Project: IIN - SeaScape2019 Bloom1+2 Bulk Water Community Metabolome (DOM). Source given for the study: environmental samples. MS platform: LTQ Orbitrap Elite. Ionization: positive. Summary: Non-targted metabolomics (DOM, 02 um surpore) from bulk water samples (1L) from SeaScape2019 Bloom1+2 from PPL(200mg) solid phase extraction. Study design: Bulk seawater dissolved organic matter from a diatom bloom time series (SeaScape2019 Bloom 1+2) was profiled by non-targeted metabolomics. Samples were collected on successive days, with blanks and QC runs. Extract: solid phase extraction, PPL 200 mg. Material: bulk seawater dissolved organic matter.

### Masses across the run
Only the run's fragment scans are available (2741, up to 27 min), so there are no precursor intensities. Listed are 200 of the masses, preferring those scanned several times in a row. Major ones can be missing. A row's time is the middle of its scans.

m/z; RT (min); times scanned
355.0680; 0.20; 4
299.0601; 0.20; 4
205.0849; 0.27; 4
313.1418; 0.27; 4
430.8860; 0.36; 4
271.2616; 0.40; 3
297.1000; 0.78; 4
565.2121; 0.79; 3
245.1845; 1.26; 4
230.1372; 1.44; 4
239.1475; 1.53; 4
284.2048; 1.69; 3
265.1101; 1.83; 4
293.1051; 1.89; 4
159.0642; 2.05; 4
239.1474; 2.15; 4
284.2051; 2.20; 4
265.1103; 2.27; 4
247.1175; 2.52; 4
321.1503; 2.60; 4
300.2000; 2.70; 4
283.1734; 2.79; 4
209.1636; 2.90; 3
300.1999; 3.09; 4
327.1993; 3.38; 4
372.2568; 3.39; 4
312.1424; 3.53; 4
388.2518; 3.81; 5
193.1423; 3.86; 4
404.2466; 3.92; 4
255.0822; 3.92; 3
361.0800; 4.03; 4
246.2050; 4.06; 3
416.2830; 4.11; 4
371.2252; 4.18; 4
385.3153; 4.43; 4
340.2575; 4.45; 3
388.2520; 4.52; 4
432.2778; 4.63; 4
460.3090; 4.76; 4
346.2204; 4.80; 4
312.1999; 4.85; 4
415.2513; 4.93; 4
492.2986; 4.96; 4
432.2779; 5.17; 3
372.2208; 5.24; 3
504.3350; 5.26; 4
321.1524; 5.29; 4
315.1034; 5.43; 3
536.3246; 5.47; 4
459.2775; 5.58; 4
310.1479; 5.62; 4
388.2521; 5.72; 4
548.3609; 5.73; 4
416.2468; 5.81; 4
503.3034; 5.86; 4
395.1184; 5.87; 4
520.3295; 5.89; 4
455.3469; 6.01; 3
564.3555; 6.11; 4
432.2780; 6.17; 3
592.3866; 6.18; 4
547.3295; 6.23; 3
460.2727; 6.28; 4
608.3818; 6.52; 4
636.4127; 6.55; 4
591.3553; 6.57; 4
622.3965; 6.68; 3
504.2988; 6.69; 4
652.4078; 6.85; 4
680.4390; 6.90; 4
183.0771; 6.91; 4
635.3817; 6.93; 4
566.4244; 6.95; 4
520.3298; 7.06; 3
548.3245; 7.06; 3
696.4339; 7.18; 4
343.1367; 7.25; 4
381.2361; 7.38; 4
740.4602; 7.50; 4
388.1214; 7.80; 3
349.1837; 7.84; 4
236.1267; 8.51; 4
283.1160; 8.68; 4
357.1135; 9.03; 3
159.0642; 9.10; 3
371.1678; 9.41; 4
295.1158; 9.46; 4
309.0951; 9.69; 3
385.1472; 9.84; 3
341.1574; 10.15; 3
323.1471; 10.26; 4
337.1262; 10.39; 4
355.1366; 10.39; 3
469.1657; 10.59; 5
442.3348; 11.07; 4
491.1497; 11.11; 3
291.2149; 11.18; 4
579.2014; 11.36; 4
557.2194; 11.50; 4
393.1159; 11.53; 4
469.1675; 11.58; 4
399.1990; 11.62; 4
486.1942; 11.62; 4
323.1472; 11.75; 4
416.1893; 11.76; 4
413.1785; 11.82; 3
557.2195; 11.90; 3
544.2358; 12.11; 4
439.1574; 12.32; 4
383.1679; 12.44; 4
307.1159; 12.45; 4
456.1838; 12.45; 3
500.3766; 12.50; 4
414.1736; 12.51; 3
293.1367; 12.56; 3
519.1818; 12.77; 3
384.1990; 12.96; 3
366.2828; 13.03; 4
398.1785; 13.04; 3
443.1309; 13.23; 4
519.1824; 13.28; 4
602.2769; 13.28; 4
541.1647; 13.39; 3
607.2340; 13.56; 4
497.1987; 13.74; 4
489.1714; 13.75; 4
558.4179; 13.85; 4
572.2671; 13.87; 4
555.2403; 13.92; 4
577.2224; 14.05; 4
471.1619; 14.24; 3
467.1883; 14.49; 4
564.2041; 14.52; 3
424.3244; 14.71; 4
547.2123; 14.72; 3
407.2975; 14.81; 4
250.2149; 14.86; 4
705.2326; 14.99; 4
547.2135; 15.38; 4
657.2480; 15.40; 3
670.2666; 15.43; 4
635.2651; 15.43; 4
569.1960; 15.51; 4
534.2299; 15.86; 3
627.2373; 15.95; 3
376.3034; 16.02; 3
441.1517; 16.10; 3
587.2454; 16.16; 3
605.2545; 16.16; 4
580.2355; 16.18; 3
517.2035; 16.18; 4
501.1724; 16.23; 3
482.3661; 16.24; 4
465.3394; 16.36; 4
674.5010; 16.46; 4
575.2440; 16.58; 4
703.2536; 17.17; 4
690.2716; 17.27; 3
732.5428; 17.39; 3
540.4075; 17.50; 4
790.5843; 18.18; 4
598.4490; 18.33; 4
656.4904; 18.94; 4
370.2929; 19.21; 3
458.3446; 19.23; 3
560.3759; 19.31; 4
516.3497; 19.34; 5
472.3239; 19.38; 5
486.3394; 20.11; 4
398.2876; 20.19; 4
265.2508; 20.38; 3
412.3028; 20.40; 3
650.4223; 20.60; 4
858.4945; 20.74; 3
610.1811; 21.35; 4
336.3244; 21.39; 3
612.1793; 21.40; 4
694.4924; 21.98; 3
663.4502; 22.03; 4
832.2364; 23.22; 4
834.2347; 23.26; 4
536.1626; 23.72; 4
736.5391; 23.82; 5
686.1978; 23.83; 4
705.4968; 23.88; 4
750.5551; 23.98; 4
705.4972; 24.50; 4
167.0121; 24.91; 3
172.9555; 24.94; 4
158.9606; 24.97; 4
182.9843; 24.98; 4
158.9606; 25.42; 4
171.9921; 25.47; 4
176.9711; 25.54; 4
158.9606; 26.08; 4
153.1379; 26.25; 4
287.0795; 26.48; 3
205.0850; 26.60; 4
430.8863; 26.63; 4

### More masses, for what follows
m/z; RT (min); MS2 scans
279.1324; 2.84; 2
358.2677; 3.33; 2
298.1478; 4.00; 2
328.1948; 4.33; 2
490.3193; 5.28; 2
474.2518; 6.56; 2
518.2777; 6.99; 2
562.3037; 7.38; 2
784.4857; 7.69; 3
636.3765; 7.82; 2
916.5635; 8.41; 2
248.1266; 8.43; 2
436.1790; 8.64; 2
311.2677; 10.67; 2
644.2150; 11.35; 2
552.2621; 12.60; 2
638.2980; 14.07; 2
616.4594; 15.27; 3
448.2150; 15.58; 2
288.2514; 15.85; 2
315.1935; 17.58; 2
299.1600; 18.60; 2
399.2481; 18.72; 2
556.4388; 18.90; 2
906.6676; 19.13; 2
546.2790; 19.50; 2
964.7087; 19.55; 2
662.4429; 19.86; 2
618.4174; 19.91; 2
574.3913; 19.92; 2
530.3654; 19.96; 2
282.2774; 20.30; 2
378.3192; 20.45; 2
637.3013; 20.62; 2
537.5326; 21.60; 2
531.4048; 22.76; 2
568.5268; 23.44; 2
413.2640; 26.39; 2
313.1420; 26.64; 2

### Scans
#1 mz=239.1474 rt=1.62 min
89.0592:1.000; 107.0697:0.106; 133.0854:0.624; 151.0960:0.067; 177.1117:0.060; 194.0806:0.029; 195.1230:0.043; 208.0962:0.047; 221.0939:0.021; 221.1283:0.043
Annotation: [M+H]+ of C10H22O6, probably pentaethylene glycol, OCCOCCOCCOCCOCCO. Confidence 0.84.
Possible structures for C10H22O6 [M+H]+ (probability):
  pentaethylene glycol, OCCOCCOCCOCCOCCO 84%
  other 16%
Fragment ions:
  m/z 89.0592 C4H9O2+
  m/z 107.0697 C4H11O3+
  m/z 133.0854 C6H13O3+
  m/z 151.0960 C6H15O4+ loss of C4H8O2
  m/z 177.1117 C8H17O4+ loss of C2H6O2

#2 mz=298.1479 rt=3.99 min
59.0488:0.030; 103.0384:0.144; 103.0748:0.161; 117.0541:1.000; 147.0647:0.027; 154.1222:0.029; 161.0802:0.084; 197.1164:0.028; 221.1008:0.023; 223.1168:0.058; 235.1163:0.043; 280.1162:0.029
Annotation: [M+NH4]+ of C11H20O8; best candidate, uncertain: COC(=O)COCCOCCOCCOCC(=O)O. Confidence 0.57.
Possible structures for C11H20O8 [M+NH4]+ (probability):
  COC(=O)COCCOCCOCCOCC(=O)O 57%
  other 43%
Fragment ions:
  m/z 103.0384 C4H7O3+
  m/z 103.0748 C5H11O2+
  m/z 117.0541 C5H9O3+
  m/z 161.0802 C7H13O4+
  m/z 223.1168 C9H19O6+ loss of C2H5NO2
  m/z 235.1163 C10H19O6+ loss of CH5NO2

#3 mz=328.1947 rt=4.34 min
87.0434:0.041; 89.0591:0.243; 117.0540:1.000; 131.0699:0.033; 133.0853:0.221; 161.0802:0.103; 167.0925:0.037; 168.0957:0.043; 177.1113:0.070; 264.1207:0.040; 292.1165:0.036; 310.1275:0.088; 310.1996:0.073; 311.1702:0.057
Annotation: [M+NH4]+ of C13H26O8, probably COC(=O)COCCOCCOCCOCCOCCO. Confidence 0.71.
Possible structures for C13H26O8 [M+NH4]+ (probability):
  COC(=O)COCCOCCOCCOCCOCCO 71%
  other 29%
Fragment ions:
  m/z 87.0434 C4H7O2+
  m/z 89.0591 C4H9O2+
  m/z 117.0540 C5H9O3+
  m/z 133.0853 C6H13O3+
  m/z 161.0802 C7H13O4+
  m/z 177.1113 C8H17O4+

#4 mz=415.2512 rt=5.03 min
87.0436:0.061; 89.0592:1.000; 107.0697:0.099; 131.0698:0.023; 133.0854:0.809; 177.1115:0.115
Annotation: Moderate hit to Nonaethylene glycol, OCCOCCOCCOCCOCCOCCOCCOCCOCCO; C18H38O10 as [M+H]+. The formula is firmer than the structure.
Fragment ions:
  m/z 87.0436 C4H7O2+
  m/z 89.0592 C4H9O2+
  m/z 107.0697 C4H11O3+
  m/z 131.0698 C6H11O3+
  m/z 133.0854 C6H13O3+
  m/z 177.1115 C8H17O4+

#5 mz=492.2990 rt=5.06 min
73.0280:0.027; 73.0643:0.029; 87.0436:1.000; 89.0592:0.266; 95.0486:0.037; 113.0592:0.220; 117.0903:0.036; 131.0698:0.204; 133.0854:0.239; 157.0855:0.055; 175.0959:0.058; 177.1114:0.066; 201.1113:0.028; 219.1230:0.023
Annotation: [M+NH4]+ of C20H42O12; a weak lead is OCCOCCOCCOCCOCCOOCCOCCOCCOCCOCCO or something close to it. Confidence 0.52.
Possible structures for C20H42O12 [M+NH4]+ (probability):
  OCCOCCOCCOCCOCCOOCCOCCOCCOCCOCCO 20%
  other 80%
Fragment ions:
  m/z 87.0436 C4H7O2+
  m/z 89.0592 C4H9O2+
  m/z 113.0592 C6H9O2+
  m/z 131.0698 C6H11O3+
  m/z 133.0854 C6H13O3+
  m/z 157.0855 C8H13O3+
  m/z 175.0959 C8H15O4+
  m/z 177.1114 C8H17O4+

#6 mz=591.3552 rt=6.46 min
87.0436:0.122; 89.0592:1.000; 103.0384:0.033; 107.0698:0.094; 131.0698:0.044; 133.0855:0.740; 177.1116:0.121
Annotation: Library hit: HO-PEG13-OH; C26H54O14; [M+H]+; OCCOCCOCCOCCOCCOCCOCCOCCOCCOCCOCCOCCOCCO.
Fragment ions:
  m/z 87.0436 C4H7O2+
  m/z 89.0592 C4H9O2+
  m/z 131.0698 C6H11O3+
  m/z 133.0855 C6H13O3+
  m/z 177.1116 C8H17O4+

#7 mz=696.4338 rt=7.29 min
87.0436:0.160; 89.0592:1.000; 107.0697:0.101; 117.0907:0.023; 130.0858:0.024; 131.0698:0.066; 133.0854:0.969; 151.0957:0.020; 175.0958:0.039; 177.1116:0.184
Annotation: [M+NH4]+ of C30H62O16, probably HO-PEG15-OH, OCCOCCOCCOCCOCCOCCOCCOCCOCCOCCOCCOCCOCCOCCOCCO. Confidence 0.89. Likely class: Organooxygen compounds.
Possible structures for C30H62O16 [M+NH4]+ (probability):
  HO-PEG15-OH, OCCOCCOCCOCCOCCOCCOCCOCCOCCOCCOCCOCCOCCOCCOCCO 89%
  other 11%
Fragment ions:
  m/z 87.0436 C4H7O2+
  m/z 89.0592 C4H9O2+
  m/z 107.0697 C4H11O3+
  m/z 131.0698 C6H11O3+
  m/z 133.0854 C6H13O3+
  m/z 177.1116 C8H17O4+

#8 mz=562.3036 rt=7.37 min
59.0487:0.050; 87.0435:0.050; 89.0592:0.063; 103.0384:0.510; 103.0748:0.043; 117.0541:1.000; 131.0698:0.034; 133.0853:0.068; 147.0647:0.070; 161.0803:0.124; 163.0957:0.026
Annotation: [M+NH4]+ of C23H44O14; best candidate, uncertain: COC(=O)COCCOCCOCCOCCOCCOCCOCCOCCOCCOCC(=O)O. Confidence 0.63.
Possible structures for C23H44O14 [M+NH4]+ (probability):
  COC(=O)COCCOCCOCCOCCOCCOCCOCCOCCOCCOCC(=O)O 63%
  other 37%
Fragment ions:
  m/z 59.0487 C3H7O+
  m/z 87.0435 C4H7O2+
  m/z 89.0592 C4H9O2+
  m/z 103.0384 C4H7O3+
  m/z 103.0748 C5H11O2+
  m/z 117.0541 C5H9O3+
  m/z 133.0853 C6H13O3+
  m/z 147.0647 C6H11O4+
  m/z 161.0803 C7H13O4+

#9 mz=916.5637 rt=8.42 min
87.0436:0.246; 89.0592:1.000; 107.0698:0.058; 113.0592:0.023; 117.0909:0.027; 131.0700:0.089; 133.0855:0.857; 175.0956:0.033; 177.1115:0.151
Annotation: [M+NH4]+ of C40H82O21, probably OCCOCCOCCOCCOCCOCCOCCOCCOCCOCCOCCOCCOCCOCCOCCOCCOCCOCCOCCOCCO. Confidence 0.77. Likely class: Organooxygen compounds.
Possible structures for C40H82O21 [M+NH4]+ (probability):
  OCCOCCOCCOCCOCCOCCOCCOCCOCCOCCOCCOCCOCCOCCOCCOCCOCCOCCOCCOCCO 77%
  other 23%
Fragment ions:
  m/z 87.0436 C4H7O2+
  m/z 89.0592 C4H9O2+
  m/z 107.0698 C4H11O3+
  m/z 131.0700 C6H11O3+
  m/z 133.0855 C6H13O3+
  m/z 177.1115 C8H17O4+

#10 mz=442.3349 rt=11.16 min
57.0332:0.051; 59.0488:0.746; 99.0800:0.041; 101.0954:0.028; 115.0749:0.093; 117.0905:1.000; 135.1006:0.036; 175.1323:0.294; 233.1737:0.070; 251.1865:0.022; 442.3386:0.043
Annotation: [M+NH4]+ of C21H44O8, probably PPG (7), CC(O)COC(C)COC(C)COC(C)COC(C)COC(C)COC(C)CO. Confidence 0.86.
Possible structures for C21H44O8 [M+NH4]+ (probability):
  PPG (7), CC(O)COC(C)COC(C)COC(C)COC(C)COC(C)COC(C)CO 86%
  CC(O)COCC(C)OCC(C)OCC(C)OCC(C)OCC(C)OCC(C)O 3%
  other 11%
Fragment ions:
  m/z 57.0332 C3H5O+
  m/z 59.0488 C3H7O+
  m/z 99.0800 C6H11O+
  m/z 115.0749 C6H11O2+
  m/z 117.0905 C6H13O2+
  m/z 175.1323 C9H19O3+
  m/z 233.1737 C12H25O4+
  m/z 442.3386 precursor

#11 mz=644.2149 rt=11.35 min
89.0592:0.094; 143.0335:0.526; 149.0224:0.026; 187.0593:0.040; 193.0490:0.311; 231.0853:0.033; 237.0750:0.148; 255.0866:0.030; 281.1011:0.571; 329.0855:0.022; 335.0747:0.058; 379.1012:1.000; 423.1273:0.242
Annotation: [M+NH4]+ of C28H34O16; a weak lead is O=C(O)C=CC(=O)OCCOCCOCCOC(=O)c1ccc(C(=O)OCCOCCOCCOC(=O)C=CC(=O)O)cc1 or something close to it. Confidence 0.51.
Fragment ions:
  m/z 89.0592 C4H9O2+
  m/z 143.0335 C6H7O4+
  m/z 187.0593 C8H11O5+
  m/z 193.0490 C10H9O4+
  m/z 237.0750 C12H13O5+
  m/z 281.1011 C14H17O6+
  m/z 335.0747 C16H15O8+
  m/z 379.1012 C18H19O9+
  m/z 423.1273 C20H23O10+

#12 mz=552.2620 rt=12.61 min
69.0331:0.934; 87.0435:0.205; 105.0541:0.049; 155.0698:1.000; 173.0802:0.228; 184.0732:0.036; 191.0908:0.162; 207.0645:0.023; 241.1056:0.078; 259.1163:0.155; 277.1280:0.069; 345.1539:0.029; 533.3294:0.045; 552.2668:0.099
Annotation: [M+NH4]+ of C24H38O13, probably CC(O)CC(=O)OC(C)CC(=O)OC(C)CC(=O)OC(C)CC(=O)OC(C)CC(=O)OC(C)CC(=O)O. Confidence 0.78.
Possible structures for C24H38O13 [M+NH4]+ (probability):
  CC(O)CC(=O)OC(C)CC(=O)OC(C)CC(=O)OC(C)CC(=O)OC(C)CC(=O)OC(C)CC(=O)O 78%
  other 22%
Fragment ions:
  m/z 69.0331 C4H5O+
  m/z 87.0435 C4H7O2+
  m/z 105.0541 C4H9O3+
  m/z 155.0698 C8H11O3+
  m/z 173.0802 C8H13O4+
  m/z 191.0908 C8H15O5+
  m/z 241.1056 C12H17O5+
  m/z 259.1163 C12H19O6+
  m/z 277.1280 C12H21O7+
  m/z 552.2668 precursor

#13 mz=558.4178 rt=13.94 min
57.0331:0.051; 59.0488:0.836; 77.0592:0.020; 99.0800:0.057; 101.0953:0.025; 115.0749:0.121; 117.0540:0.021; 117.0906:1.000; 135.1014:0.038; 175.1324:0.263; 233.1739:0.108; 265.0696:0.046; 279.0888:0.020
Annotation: [M+NH4]+ of C27H56O10: PPG (9), CC(O)COC(C)COC(C)COC(C)COC(C)COC(C)COC(C)COC(C)COC(C)CO. Confidence 0.95.
Possible structures for C27H56O10 [M+NH4]+ (probability):
  PPG (9), CC(O)COC(C)COC(C)COC(C)COC(C)COC(C)COC(C)COC(C)COC(C)CO 95%
  other 5%
Fragment ions:
  m/z 57.0331 C3H5O+
  m/z 59.0488 C3H7O+
  m/z 99.0800 C6H11O+
  m/z 115.0749 C6H11O2+
  m/z 117.0906 C6H13O2+
  m/z 175.1324 C9H19O3+
  m/z 233.1739 C12H25O4+

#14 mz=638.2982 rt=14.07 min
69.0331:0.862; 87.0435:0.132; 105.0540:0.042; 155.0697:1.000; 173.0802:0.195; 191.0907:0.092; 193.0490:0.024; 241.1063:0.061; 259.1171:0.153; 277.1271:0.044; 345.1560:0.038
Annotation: [M+NH4]+ of C28H44O15, probably CC(O)CC(=O)OC(C)CC(=O)OC(C)CC(=O)OC(C)CC(=O)OC(C)CC(=O)OC(C)CC(=O)OC(C)CC(=O)O. Confidence 0.78.
Possible structures for C28H44O15 [M+NH4]+ (probability):
  CC(O)CC(=O)OC(C)CC(=O)OC(C)CC(=O)OC(C)CC(=O)OC(C)CC(=O)OC(C)CC(=O)OC(C)CC(=O)O 78%
  other 22%
Fragment ions:
  m/z 69.0331 C4H5O+
  m/z 87.0435 C4H7O2+
  m/z 105.0540 C4H9O3+
  m/z 155.0697 C8H11O3+
  m/z 173.0802 C8H13O4+
  m/z 191.0907 C8H15O5+
  m/z 241.1063 C12H17O5+
  m/z 259.1171 C12H19O6+
  m/z 277.1271 C12H21O7+

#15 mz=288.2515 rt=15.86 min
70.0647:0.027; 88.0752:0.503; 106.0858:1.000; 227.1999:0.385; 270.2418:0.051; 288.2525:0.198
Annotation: C16H33NO3, seen as [M+H]+. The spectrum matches Lauryl diethanolamide, C(CCCCCCCC)CCC(=O)N(CCO)CCO (MSI level 2). Branching and double-bond position are not determined by this spectrum.
Fragment ions:
  m/z 70.0647 C4H8N+
  m/z 88.0752 C4H10NO+
  m/z 106.0858 C4H12NO2+
  m/z 227.1999 C14H27O2+ loss of C2H7NO
  m/z 270.2418 C16H32NO2+ loss of H2O
  m/z 288.2525 precursor

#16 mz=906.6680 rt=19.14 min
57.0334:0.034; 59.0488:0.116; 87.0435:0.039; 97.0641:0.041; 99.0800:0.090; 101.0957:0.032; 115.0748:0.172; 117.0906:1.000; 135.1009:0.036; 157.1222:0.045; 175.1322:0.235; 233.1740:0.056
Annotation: [M+NH4]+ of C45H92O16, probably CC(O)COC(C)COC(C)COC(C)COC(C)COC(C)COC(C)COC(C)COC(C)COC(C)COC(C)COC(C)COC(C)COC(C)COC(C)CO. Confidence 0.76. Likely class: Organooxygen compounds.
Possible structures for C45H92O16 [M+NH4]+ (probability):
  CC(O)COC(C)COC(C)COC(C)COC(C)COC(C)COC(C)COC(C)COC(C)COC(C)COC(C)COC(C)COC(C)COC(C)COC(C)CO 76%
  other 24%
Fragment ions:
  m/z 59.0488 C3H7O+
  m/z 97.0641 C6H9O+
  m/z 99.0800 C6H11O+
  m/z 115.0748 C6H11O2+
  m/z 117.0906 C6H13O2+
  m/z 157.1222 C9H17O2+
  m/z 175.1322 C9H19O3+
  m/z 233.1740 C12H25O4+

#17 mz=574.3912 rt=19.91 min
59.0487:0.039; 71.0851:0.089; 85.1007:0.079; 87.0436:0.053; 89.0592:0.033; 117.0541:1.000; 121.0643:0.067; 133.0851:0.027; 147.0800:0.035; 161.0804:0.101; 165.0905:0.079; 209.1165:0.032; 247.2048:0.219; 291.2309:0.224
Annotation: [M+NH4]+ of C30H52O9; a weak lead is CCCCCCCCCc1ccc(OCCOCCOCCOCCOCCOCCOCC(=O)OC)cc1 or something close to it. Confidence 0.53.
Possible structures for C30H52O9 [M+NH4]+ (probability):
  CCCCCCCCCc1ccc(OCCOCCOCCOCCOCCOCCOCC(=O)OC)cc1 41%
  CCCCCCCCCc1ccc(OCCOCCOCCOCCOCCOCCOCCC(=O)O)cc1 19%
  other 40%
Fragment ions:
  m/z 71.0851 C5H11+
  m/z 85.1007 C6H13+
  m/z 87.0436 C4H7O2+
  m/z 117.0541 C5H9O3+
  m/z 121.0643 C8H9O+
  m/z 161.0804 C7H13O4+
  m/z 165.0905 C10H13O2+
  m/z 247.2048 C17H27O+
  m/z 291.2309 C19H31O2+

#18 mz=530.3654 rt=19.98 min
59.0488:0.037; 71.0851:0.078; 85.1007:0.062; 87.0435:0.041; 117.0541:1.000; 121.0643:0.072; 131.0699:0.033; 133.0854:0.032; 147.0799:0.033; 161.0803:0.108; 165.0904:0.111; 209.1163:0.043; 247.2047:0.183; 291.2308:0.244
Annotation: [M+NH4]+ of C28H48O8; a weak lead is CCCCCCCCCc1ccc(OCCOCCOCCOCCOCCOCC(=O)OC)cc1 or something close to it. Confidence 0.52.
Possible structures for C28H48O8 [M+NH4]+ (probability):
  CCCCCCCCCc1ccc(OCCOCCOCCOCCOCCOCC(=O)OC)cc1 27%
  CCCCCCC(C)(C)c1ccc(OCCOCCOCCOCCOCCOCC(=O)OC)cc1 (in silico) 9%
  other 64%
Fragment ions:
  m/z 71.0851 C5H11+
  m/z 85.1007 C6H13+
  m/z 87.0435 C4H7O2+
  m/z 117.0541 C5H9O3+
  m/z 121.0643 C8H9O+
  m/z 161.0803 C7H13O4+
  m/z 165.0904 C10H13O2+
  m/z 209.1163 C12H17O3+
  m/z 247.2047 C17H27O+
  m/z 291.2308 C19H31O2+

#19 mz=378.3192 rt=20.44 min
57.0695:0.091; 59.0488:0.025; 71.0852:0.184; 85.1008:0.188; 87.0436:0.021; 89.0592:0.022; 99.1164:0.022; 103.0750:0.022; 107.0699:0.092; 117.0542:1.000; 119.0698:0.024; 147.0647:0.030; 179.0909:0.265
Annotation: [M+NH4]+ of C20H40O5; a weak lead is methyl 2-[2-(2-tridecoxyethoxy)ethoxy]acetate, CCCCCCCCCCCCCOCCOCCOCC(=O)OC or something close to it. Confidence 0.53.
Fragment ions:
  m/z 57.0695 C4H9+
  m/z 71.0852 C5H11+
  m/z 85.1008 C6H13+
  m/z 107.0699 C4H11O3+
  m/z 117.0542 C5H9O3+
  m/z 179.0909 C7H15O5+

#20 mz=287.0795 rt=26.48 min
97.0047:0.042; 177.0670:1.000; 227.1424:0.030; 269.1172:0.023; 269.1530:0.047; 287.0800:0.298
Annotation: [M+H]+ of C9H20O6P2; best candidate, uncertain: CCC1(COP(C)(=O)OC)COP(C)(=O)OC1. Confidence 0.63.
Possible structures for C9H20O6P2 [M+H]+ (probability):
  CCC1(COP(C)(=O)OC)COP(C)(=O)OC1 63%
  other 37%
Fragment ions:
  m/z 97.0047 CH6O3P+
  m/z 177.0670 C7H14O3P+
  m/z 287.0800 precursor

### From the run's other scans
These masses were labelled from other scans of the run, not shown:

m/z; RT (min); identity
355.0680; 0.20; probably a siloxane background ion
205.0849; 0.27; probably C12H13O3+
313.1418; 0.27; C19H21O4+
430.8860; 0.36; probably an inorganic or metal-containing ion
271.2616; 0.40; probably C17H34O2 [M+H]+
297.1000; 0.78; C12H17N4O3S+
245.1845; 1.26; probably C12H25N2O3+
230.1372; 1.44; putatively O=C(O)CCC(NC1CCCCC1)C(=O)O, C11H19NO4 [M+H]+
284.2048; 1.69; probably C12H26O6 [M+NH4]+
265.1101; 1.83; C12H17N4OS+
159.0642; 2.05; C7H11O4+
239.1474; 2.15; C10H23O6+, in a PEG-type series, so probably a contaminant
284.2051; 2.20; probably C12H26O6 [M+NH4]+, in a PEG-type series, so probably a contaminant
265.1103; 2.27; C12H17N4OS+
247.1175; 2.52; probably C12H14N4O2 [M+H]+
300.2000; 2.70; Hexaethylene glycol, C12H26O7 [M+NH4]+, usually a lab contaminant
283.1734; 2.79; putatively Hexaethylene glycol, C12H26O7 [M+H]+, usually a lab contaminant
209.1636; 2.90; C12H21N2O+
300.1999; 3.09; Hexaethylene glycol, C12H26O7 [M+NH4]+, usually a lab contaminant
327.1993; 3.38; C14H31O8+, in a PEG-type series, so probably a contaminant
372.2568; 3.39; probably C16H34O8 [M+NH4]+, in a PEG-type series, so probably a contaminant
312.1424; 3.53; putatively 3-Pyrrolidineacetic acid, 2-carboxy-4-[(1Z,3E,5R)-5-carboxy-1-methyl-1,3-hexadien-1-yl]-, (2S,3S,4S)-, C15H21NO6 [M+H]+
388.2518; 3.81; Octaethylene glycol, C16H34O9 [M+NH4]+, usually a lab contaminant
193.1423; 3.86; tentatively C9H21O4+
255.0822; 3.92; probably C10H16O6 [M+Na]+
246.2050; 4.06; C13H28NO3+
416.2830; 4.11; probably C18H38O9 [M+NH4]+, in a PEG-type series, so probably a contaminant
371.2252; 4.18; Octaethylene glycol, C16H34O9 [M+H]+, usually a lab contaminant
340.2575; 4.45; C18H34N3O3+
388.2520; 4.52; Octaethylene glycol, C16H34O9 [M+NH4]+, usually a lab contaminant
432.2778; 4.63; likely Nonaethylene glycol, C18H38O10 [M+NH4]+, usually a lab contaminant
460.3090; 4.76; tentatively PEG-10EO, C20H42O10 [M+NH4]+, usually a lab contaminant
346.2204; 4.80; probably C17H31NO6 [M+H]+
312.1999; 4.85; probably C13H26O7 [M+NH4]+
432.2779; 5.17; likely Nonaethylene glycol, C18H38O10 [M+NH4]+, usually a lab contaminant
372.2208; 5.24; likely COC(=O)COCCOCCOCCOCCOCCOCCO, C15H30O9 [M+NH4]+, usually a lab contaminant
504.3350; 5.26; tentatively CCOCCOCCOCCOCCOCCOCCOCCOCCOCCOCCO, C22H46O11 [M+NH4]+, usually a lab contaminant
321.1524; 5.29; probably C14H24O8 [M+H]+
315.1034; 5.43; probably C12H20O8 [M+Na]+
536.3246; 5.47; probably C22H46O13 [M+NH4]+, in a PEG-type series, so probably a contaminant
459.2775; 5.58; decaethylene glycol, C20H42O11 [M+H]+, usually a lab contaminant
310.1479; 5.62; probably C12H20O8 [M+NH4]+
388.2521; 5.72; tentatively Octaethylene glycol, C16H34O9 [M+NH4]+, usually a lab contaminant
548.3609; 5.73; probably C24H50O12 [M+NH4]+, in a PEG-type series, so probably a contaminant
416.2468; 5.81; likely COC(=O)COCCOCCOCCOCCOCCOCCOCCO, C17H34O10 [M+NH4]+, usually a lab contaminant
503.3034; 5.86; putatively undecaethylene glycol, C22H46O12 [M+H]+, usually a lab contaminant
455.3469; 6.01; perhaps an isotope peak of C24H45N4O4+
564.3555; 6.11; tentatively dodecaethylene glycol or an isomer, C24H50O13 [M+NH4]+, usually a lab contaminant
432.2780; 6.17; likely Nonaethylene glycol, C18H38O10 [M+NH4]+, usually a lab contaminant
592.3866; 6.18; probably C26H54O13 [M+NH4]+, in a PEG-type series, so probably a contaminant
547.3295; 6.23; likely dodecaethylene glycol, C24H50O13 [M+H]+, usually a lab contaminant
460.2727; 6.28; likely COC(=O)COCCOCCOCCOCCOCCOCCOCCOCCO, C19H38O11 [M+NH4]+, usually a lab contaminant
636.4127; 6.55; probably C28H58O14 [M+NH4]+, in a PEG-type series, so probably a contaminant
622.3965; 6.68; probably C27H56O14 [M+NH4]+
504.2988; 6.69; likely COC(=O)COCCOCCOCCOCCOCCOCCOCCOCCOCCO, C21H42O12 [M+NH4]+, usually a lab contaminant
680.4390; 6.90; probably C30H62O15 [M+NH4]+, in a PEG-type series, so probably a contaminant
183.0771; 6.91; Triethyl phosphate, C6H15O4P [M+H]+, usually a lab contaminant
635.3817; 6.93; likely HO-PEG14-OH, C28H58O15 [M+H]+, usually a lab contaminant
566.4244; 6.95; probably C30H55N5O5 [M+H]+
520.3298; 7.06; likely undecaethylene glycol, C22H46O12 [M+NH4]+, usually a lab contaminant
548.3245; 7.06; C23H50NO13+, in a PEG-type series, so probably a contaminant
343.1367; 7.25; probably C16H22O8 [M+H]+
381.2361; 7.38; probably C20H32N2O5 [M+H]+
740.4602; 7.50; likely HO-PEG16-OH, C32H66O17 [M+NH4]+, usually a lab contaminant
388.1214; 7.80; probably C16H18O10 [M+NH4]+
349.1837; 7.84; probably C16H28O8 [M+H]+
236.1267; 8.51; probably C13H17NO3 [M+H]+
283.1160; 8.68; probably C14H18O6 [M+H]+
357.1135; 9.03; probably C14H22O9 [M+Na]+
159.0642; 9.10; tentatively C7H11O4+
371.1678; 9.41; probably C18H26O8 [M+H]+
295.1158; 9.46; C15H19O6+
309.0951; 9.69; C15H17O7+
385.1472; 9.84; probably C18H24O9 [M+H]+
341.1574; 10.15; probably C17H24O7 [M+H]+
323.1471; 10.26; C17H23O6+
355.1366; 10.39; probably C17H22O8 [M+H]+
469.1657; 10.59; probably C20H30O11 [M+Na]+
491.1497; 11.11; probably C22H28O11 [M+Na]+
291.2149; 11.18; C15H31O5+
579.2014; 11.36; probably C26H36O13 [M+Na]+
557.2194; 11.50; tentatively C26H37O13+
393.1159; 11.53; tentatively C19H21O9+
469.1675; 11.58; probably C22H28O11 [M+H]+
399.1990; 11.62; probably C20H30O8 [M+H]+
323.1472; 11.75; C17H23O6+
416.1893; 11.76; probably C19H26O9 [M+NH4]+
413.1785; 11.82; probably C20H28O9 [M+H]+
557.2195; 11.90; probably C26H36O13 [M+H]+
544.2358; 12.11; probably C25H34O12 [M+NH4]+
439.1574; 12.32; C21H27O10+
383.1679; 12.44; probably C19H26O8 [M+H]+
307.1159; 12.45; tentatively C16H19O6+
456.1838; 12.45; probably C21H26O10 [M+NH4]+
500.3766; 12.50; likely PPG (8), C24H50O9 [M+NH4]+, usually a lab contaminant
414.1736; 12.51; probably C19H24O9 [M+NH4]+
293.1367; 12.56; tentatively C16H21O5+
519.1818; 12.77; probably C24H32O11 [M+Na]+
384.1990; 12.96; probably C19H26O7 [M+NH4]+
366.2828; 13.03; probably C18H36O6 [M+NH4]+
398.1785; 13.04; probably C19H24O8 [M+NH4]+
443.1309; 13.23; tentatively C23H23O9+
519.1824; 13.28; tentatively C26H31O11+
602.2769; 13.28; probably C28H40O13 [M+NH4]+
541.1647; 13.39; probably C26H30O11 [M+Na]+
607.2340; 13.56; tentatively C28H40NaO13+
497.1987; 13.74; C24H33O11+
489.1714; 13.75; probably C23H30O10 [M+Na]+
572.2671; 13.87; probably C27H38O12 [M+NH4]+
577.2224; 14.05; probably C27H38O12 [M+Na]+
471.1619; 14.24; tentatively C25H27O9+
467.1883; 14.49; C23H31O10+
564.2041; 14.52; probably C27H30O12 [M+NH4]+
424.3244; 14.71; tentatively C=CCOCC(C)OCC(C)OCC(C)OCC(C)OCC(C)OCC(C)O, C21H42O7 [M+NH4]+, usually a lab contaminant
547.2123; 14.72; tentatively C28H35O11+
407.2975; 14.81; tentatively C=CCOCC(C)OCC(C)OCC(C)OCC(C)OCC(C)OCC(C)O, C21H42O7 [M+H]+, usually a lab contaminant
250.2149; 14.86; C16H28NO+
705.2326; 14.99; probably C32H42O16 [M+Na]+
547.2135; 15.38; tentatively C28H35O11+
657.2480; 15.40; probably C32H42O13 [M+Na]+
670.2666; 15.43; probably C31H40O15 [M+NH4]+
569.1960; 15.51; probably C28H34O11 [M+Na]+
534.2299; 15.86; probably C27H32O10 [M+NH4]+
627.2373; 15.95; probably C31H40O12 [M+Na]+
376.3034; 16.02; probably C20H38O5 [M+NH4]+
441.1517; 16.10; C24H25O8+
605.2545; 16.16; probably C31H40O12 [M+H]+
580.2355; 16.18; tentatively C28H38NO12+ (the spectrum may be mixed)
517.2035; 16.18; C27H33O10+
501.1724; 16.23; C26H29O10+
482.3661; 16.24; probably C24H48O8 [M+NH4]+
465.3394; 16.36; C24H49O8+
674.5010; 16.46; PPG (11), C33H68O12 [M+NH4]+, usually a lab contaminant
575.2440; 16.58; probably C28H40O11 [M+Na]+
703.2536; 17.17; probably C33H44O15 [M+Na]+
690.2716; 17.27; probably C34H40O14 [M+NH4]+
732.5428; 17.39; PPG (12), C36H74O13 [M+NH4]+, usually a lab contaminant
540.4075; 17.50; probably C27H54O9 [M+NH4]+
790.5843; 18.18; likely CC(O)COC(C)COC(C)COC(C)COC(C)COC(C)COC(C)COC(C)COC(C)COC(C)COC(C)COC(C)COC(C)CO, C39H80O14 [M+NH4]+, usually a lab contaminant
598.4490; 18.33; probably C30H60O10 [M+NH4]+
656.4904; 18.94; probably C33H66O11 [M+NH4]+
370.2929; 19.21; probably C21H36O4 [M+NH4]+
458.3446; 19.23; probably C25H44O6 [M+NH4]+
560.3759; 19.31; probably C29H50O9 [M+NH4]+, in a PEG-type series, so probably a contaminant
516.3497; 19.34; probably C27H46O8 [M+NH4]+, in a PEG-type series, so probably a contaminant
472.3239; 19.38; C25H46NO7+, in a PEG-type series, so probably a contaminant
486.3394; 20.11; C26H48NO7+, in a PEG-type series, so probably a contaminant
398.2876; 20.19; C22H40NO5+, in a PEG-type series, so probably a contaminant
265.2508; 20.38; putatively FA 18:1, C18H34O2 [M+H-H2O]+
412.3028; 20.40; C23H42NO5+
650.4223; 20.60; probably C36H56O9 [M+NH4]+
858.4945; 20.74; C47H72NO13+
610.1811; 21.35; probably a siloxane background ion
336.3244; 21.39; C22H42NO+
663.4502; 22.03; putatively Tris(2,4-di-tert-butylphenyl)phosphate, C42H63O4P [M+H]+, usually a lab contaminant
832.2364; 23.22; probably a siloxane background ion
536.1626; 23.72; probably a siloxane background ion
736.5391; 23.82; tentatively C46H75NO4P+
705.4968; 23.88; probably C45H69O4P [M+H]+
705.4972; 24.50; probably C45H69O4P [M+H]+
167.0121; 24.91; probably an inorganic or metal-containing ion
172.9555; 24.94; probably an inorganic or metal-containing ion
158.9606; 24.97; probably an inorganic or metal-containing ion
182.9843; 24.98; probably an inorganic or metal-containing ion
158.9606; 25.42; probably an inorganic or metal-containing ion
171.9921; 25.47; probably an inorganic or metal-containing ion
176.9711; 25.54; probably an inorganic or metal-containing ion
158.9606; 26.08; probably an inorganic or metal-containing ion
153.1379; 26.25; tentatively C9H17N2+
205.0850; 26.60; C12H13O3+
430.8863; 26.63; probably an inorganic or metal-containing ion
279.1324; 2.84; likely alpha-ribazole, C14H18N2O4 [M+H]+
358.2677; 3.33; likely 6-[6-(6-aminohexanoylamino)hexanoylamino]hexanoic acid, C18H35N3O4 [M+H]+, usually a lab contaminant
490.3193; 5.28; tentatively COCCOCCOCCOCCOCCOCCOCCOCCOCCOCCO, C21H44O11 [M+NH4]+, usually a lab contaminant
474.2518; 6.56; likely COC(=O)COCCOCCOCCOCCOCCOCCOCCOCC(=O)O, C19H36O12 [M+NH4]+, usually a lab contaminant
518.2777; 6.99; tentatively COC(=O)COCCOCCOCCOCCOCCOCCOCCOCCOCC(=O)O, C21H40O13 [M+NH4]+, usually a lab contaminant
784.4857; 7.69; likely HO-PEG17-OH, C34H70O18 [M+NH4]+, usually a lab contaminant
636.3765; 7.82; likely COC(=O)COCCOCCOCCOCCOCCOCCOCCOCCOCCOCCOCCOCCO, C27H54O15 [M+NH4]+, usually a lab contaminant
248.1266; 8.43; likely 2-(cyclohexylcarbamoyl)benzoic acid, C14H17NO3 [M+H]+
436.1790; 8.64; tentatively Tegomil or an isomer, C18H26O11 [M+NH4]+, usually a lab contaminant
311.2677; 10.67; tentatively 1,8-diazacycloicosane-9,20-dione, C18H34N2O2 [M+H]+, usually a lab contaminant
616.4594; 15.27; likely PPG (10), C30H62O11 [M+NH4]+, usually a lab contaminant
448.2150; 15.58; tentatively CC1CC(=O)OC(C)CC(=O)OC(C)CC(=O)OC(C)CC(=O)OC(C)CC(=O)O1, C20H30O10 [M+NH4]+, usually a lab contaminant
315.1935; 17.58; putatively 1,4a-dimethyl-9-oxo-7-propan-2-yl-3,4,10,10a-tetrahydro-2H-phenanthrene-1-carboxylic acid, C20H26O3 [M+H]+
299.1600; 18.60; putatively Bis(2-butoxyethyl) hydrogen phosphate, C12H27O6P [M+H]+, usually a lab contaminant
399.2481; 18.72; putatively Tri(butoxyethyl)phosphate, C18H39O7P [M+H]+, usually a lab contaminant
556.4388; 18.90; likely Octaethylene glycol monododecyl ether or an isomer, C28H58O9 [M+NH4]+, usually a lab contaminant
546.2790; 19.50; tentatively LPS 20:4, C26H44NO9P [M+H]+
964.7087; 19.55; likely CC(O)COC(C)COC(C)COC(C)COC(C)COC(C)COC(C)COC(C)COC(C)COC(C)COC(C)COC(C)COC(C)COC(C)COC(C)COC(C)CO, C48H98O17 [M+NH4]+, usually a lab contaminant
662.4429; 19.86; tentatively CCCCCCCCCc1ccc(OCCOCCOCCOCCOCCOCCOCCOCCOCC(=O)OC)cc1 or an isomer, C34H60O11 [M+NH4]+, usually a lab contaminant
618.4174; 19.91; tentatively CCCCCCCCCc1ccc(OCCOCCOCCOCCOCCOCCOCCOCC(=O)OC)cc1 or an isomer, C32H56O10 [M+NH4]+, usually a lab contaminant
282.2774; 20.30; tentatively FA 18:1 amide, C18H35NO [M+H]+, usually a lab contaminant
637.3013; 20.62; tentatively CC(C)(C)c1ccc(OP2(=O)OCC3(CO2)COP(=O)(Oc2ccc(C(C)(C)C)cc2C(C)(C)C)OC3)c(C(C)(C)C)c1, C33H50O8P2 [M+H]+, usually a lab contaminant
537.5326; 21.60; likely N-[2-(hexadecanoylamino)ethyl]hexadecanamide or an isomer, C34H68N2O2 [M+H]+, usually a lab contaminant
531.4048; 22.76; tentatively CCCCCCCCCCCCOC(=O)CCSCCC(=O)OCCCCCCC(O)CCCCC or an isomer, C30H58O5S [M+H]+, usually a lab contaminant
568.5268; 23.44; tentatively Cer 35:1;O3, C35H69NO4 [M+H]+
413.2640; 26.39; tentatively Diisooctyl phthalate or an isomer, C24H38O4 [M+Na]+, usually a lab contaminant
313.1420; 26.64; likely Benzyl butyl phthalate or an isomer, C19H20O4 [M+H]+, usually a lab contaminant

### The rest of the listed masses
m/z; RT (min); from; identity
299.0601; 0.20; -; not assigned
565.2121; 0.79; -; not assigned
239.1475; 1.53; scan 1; likely pentaethylene glycol, C10H22O6 [M+H]+, usually a lab contaminant
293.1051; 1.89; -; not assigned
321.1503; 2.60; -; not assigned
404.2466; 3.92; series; likely an ethoxylated polymer, one of a series with steps of C2H4O
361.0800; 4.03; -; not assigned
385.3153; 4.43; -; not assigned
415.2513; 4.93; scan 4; tentatively Nonaethylene glycol or an isomer, C18H38O10 [M+H]+, usually a lab contaminant
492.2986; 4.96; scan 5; tentatively OCCOCCOCCOCCOCCOOCCOCCOCCOCCOCCO or an isomer, C20H42O12 [M+NH4]+, usually a lab contaminant
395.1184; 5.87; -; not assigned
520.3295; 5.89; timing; probably [M+NH4]+ of the molecule that gives 503.3034 (putatively undecaethylene glycol), usually a lab contaminant
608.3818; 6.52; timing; probably [M+NH4]+ of the molecule that gives 591.3553 (putatively HO-PEG13-OH), usually a lab contaminant
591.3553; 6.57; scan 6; putatively HO-PEG13-OH, C26H54O14 [M+H]+, usually a lab contaminant
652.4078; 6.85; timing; probably [M+NH4]+ of the molecule that gives 635.3817 (likely HO-PEG14-OH), usually a lab contaminant
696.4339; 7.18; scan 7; likely HO-PEG15-OH, C30H62O16 [M+NH4]+, usually a lab contaminant
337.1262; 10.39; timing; probably [M+H-H2O]+ of the molecule that gives 355.1366 (C17H22O8)
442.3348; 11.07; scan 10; likely PPG (7), C21H44O8 [M+NH4]+, usually a lab contaminant
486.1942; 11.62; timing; probably [M+NH4]+ of the molecule that gives 469.1675 (C22H28O11)
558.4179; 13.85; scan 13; PPG (9), C27H56O10 [M+NH4]+, usually a lab contaminant
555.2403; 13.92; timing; probably [M+H]+ of the molecule that gives 572.2671 (C27H38O12)
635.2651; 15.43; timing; probably [M+H]+ of the molecule that gives 657.2480 (C32H42O13)
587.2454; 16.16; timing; probably [M+H-H2O]+ of the molecule that gives 605.2545 (C31H40O12)
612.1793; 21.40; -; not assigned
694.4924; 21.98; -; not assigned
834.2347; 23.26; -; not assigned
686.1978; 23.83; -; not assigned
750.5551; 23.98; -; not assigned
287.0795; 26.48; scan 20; tentatively CCC1(COP(C)(=O)OC)COP(C)(=O)OC1, C9H20O6P2 [M+H]+, usually a lab contaminant
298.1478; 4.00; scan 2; tentatively COC(=O)COCCOCCOCCOCC(=O)O, C11H20O8 [M+NH4]+, usually a lab contaminant
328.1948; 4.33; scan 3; likely COC(=O)COCCOCCOCCOCCOCCO, C13H26O8 [M+NH4]+, usually a lab contaminant
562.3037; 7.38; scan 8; tentatively COC(=O)COCCOCCOCCOCCOCCOCCOCCOCCOCCOCC(=O)O, C23H44O14 [M+NH4]+, usually a lab contaminant
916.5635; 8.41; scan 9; likely OCCOCCOCCOCCOCCOCCOCCOCCOCCOCCOCCOCCOCCOCCOCCOCCOCCOCCOCCOCCO, C40H82O21 [M+NH4]+, usually a lab contaminant
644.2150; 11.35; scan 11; tentatively O=C(O)C=CC(=O)OCCOCCOCCOC(=O)c1ccc(C(=O)OCCOCCOCCOC(=O)C=CC(=O)O)cc1 or an isomer, C28H34O16 [M+NH4]+, usually a lab contaminant
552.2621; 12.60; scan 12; likely CC(O)CC(=O)OC(C)CC(=O)OC(C)CC(=O)OC(C)CC(=O)OC(C)CC(=O)OC(C)CC(=O)O, C24H38O13 [M+NH4]+, usually a lab contaminant
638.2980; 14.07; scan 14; likely CC(O)CC(=O)OC(C)CC(=O)OC(C)CC(=O)OC(C)CC(=O)OC(C)CC(=O)OC(C)CC(=O)OC(C)CC(=O)O, C28H44O15 [M+NH4]+, usually a lab contaminant
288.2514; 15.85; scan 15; putatively Lauryl diethanolamide or an isomer, C16H33NO3 [M+H]+, usually a lab contaminant
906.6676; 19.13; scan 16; likely CC(O)COC(C)COC(C)COC(C)COC(C)COC(C)COC(C)COC(C)COC(C)COC(C)COC(C)COC(C)COC(C)COC(C)COC(C)CO, C45H92O16 [M+NH4]+, usually a lab contaminant
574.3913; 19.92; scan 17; tentatively CCCCCCCCCc1ccc(OCCOCCOCCOCCOCCOCCOCC(=O)OC)cc1 or an isomer, C30H52O9 [M+NH4]+, usually a lab contaminant
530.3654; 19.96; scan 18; tentatively CCCCCCCCCc1ccc(OCCOCCOCCOCCOCCOCC(=O)OC)cc1 or an isomer, C28H48O8 [M+NH4]+, usually a lab contaminant
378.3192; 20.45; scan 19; tentatively methyl 2-[2-(2-tridecoxyethoxy)ethoxy]acetate or an isomer, C20H40O5 [M+NH4]+, usually a lab contaminant

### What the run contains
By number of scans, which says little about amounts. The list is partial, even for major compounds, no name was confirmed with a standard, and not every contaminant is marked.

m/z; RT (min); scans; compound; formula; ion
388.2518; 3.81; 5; Octaethylene glycol, usually a lab contaminant; C16H34O9; [M+NH4]+
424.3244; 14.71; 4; tentatively C=CCOCC(C)OCC(C)OCC(C)OCC(C)OCC(C)OCC(C)O, usually a lab contaminant; C21H42O7; [M+NH4]+
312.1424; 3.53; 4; putatively 3-Pyrrolidineacetic acid, 2-carboxy-4-[(1Z,3E,5R)-5-carboxy-1-methyl-1,3-hexadien-1-yl]-, (2S,3S,4S)-; C15H21NO6; [M+H]+
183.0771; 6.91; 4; Triethyl phosphate, usually a lab contaminant; C6H15O4P; [M+H]+
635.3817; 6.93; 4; likely HO-PEG14-OH, usually a lab contaminant; C28H58O15; [M+H]+
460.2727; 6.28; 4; likely COC(=O)COCCOCCOCCOCCOCCOCCOCCOCCO, usually a lab contaminant; C19H38O11; [M+NH4]+
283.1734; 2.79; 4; putatively Hexaethylene glycol, usually a lab contaminant; C12H26O7; [M+H]+
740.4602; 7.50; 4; likely HO-PEG16-OH, usually a lab contaminant; C32H66O17; [M+NH4]+
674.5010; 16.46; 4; PPG (11), usually a lab contaminant; C33H68O12; [M+NH4]+
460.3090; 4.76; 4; tentatively PEG-10EO, usually a lab contaminant; C20H42O10; [M+NH4]+
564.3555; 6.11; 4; tentatively dodecaethylene glycol or an isomer, usually a lab contaminant; C24H50O13; [M+NH4]+
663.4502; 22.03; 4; putatively Tris(2,4-di-tert-butylphenyl)phosphate, usually a lab contaminant; C42H63O4P; [M+H]+
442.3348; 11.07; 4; likely PPG (7), usually a lab contaminant; C21H44O8; [M+NH4]+
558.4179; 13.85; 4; PPG (9), usually a lab contaminant; C27H56O10; [M+NH4]+
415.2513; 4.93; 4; tentatively Nonaethylene glycol or an isomer, usually a lab contaminant; C18H38O10; [M+H]+
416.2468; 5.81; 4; likely COC(=O)COCCOCCOCCOCCOCCOCCOCCO, usually a lab contaminant; C17H34O10; [M+NH4]+
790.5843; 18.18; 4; likely CC(O)COC(C)COC(C)COC(C)COC(C)COC(C)COC(C)COC(C)COC(C)COC(C)COC(C)COC(C)COC(C)CO, usually a lab contaminant; C39H80O14; [M+NH4]+
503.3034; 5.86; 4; putatively undecaethylene glycol, usually a lab contaminant; C22H46O12; [M+H]+
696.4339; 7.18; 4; likely HO-PEG15-OH, usually a lab contaminant; C30H62O16; [M+NH4]+
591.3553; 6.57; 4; putatively HO-PEG13-OH, usually a lab contaminant; C26H54O14; [M+H]+
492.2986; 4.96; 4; tentatively OCCOCCOCCOCCOCCOOCCOCCOCCOCCOCCO or an isomer, usually a lab contaminant; C20H42O12; [M+NH4]+
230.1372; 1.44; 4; putatively O=C(O)CCC(NC1CCCCC1)C(=O)O; C11H19NO4; [M+H]+
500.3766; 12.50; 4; likely PPG (8), usually a lab contaminant; C24H50O9; [M+NH4]+
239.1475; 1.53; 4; likely pentaethylene glycol, usually a lab contaminant; C10H22O6; [M+H]+
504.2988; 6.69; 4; likely COC(=O)COCCOCCOCCOCCOCCOCCOCCOCCOCCO, usually a lab contaminant; C21H42O12; [M+NH4]+
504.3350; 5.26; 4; tentatively CCOCCOCCOCCOCCOCCOCCOCCOCCOCCOCCO, usually a lab contaminant; C22H46O11; [M+NH4]+
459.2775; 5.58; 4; decaethylene glycol, usually a lab contaminant; C20H42O11; [M+H]+
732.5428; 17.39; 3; PPG (12), usually a lab contaminant; C36H74O13; [M+NH4]+
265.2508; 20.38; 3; putatively FA 18:1; C18H34O2; [M+H-H2O]+
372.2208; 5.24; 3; likely COC(=O)COCCOCCOCCOCCOCCOCCO, usually a lab contaminant; C15H30O9; [M+NH4]+
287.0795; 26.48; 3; tentatively CCC1(COP(C)(=O)OC)COP(C)(=O)OC1, usually a lab contaminant; C9H20O6P2; [M+H]+
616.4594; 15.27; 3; likely PPG (10), usually a lab contaminant; C30H62O11; [M+NH4]+
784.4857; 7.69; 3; likely HO-PEG17-OH, usually a lab contaminant; C34H70O18; [M+NH4]+
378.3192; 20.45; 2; tentatively methyl 2-[2-(2-tridecoxyethoxy)ethoxy]acetate or an isomer, usually a lab contaminant; C20H40O5; [M+NH4]+
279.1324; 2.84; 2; likely alpha-ribazole; C14H18N2O4; [M+H]+
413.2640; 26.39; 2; tentatively Diisooctyl phthalate or an isomer, usually a lab contaminant; C24H38O4; [M+Na]+
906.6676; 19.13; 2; likely CC(O)COC(C)COC(C)COC(C)COC(C)COC(C)COC(C)COC(C)COC(C)COC(C)COC(C)COC(C)COC(C)COC(C)COC(C)CO, usually a lab contaminant; C45H92O16; [M+NH4]+
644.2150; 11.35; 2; tentatively O=C(O)C=CC(=O)OCCOCCOCCOC(=O)c1ccc(C(=O)OCCOCCOCCOC(=O)C=CC(=O)O)cc1 or an isomer, usually a lab contaminant; C28H34O16; [M+NH4]+
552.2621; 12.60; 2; likely CC(O)CC(=O)OC(C)CC(=O)OC(C)CC(=O)OC(C)CC(=O)OC(C)CC(=O)OC(C)CC(=O)O, usually a lab contaminant; C24H38O13; [M+NH4]+
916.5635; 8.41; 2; likely OCCOCCOCCOCCOCCOCCOCCOCCOCCOCCOCCOCCOCCOCCOCCOCCOCCOCCOCCOCCO, usually a lab contaminant; C40H82O21; [M+NH4]+
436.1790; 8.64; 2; tentatively Tegomil or an isomer, usually a lab contaminant; C18H26O11; [M+NH4]+
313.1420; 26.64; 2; likely Benzyl butyl phthalate or an isomer, usually a lab contaminant; C19H20O4; [M+H]+
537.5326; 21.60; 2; likely N-[2-(hexadecanoylamino)ethyl]hexadecanamide or an isomer, usually a lab contaminant; C34H68N2O2; [M+H]+
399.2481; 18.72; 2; putatively Tri(butoxyethyl)phosphate, usually a lab contaminant; C18H39O7P; [M+H]+
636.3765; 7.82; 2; likely COC(=O)COCCOCCOCCOCCOCCOCCOCCOCCOCCOCCOCCOCCO, usually a lab contaminant; C27H54O15; [M+NH4]+
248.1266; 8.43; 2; likely 2-(cyclohexylcarbamoyl)benzoic acid; C14H17NO3; [M+H]+
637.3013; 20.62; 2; tentatively CC(C)(C)c1ccc(OP2(=O)OCC3(CO2)COP(=O)(Oc2ccc(C(C)(C)C)cc2C(C)(C)C)OC3)c(C(C)(C)C)c1, usually a lab contaminant; C33H50O8P2; [M+H]+
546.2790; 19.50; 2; tentatively LPS 20:4; C26H44NO9P; [M+H]+
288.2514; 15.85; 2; putatively Lauryl diethanolamide or an isomer, usually a lab contaminant; C16H33NO3; [M+H]+
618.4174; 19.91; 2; tentatively CCCCCCCCCc1ccc(OCCOCCOCCOCCOCCOCCOCCOCC(=O)OC)cc1 or an isomer, usually a lab contaminant; C32H56O10; [M+NH4]+
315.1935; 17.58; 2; putatively 1,4a-dimethyl-9-oxo-7-propan-2-yl-3,4,10,10a-tetrahydro-2H-phenanthrene-1-carboxylic acid; C20H26O3; [M+H]+
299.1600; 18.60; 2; putatively Bis(2-butoxyethyl) hydrogen phosphate, usually a lab contaminant; C12H27O6P; [M+H]+
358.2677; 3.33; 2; likely 6-[6-(6-aminohexanoylamino)hexanoylamino]hexanoic acid, usually a lab contaminant; C18H35N3O4; [M+H]+
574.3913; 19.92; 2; tentatively CCCCCCCCCc1ccc(OCCOCCOCCOCCOCCOCCOCC(=O)OC)cc1 or an isomer, usually a lab contaminant; C30H52O9; [M+NH4]+
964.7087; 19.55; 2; likely CC(O)COC(C)COC(C)COC(C)COC(C)COC(C)COC(C)COC(C)COC(C)COC(C)COC(C)COC(C)COC(C)COC(C)COC(C)COC(C)CO, usually a lab contaminant; C48H98O17; [M+NH4]+
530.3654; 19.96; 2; tentatively CCCCCCCCCc1ccc(OCCOCCOCCOCCOCCOCC(=O)OC)cc1 or an isomer, usually a lab contaminant; C28H48O8; [M+NH4]+
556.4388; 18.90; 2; likely Octaethylene glycol monododecyl ether or an isomer, usually a lab contaminant; C28H58O9; [M+NH4]+
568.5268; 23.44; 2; tentatively Cer 35:1;O3; C35H69NO4; [M+H]+
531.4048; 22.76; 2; tentatively CCCCCCCCCCCCOC(=O)CCSCCC(=O)OCCCCCCC(O)CCCCC or an isomer, usually a lab contaminant; C30H58O5S; [M+H]+
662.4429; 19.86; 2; tentatively CCCCCCCCCc1ccc(OCCOCCOCCOCCOCCOCCOCCOCCOCC(=O)OC)cc1 or an isomer, usually a lab contaminant; C34H60O11; [M+NH4]+
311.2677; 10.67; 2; tentatively 1,8-diazacycloicosane-9,20-dione, usually a lab contaminant; C18H34N2O2; [M+H]+
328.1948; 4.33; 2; likely COC(=O)COCCOCCOCCOCCOCCO, usually a lab contaminant; C13H26O8; [M+NH4]+
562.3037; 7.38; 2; tentatively COC(=O)COCCOCCOCCOCCOCCOCCOCCOCCOCCOCC(=O)O, usually a lab contaminant; C23H44O14; [M+NH4]+
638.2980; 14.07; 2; likely CC(O)CC(=O)OC(C)CC(=O)OC(C)CC(=O)OC(C)CC(=O)OC(C)CC(=O)OC(C)CC(=O)OC(C)CC(=O)O, usually a lab contaminant; C28H44O15; [M+NH4]+
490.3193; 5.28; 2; tentatively COCCOCCOCCOCCOCCOCCOCCOCCOCCOCCO, usually a lab contaminant; C21H44O11; [M+NH4]+
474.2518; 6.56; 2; likely COC(=O)COCCOCCOCCOCCOCCOCCOCCOCC(=O)O, usually a lab contaminant; C19H36O12; [M+NH4]+
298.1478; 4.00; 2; tentatively COC(=O)COCCOCCOCCOCC(=O)O, usually a lab contaminant; C11H20O8; [M+NH4]+
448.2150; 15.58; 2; tentatively CC1CC(=O)OC(C)CC(=O)OC(C)CC(=O)OC(C)CC(=O)OC(C)CC(=O)O1, usually a lab contaminant; C20H30O10; [M+NH4]+
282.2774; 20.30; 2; tentatively FA 18:1 amide, usually a lab contaminant; C18H35NO; [M+H]+
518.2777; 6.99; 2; tentatively COC(=O)COCCOCCOCCOCCOCCOCCOCCOCCOCC(=O)O, usually a lab contaminant; C21H40O13; [M+NH4]+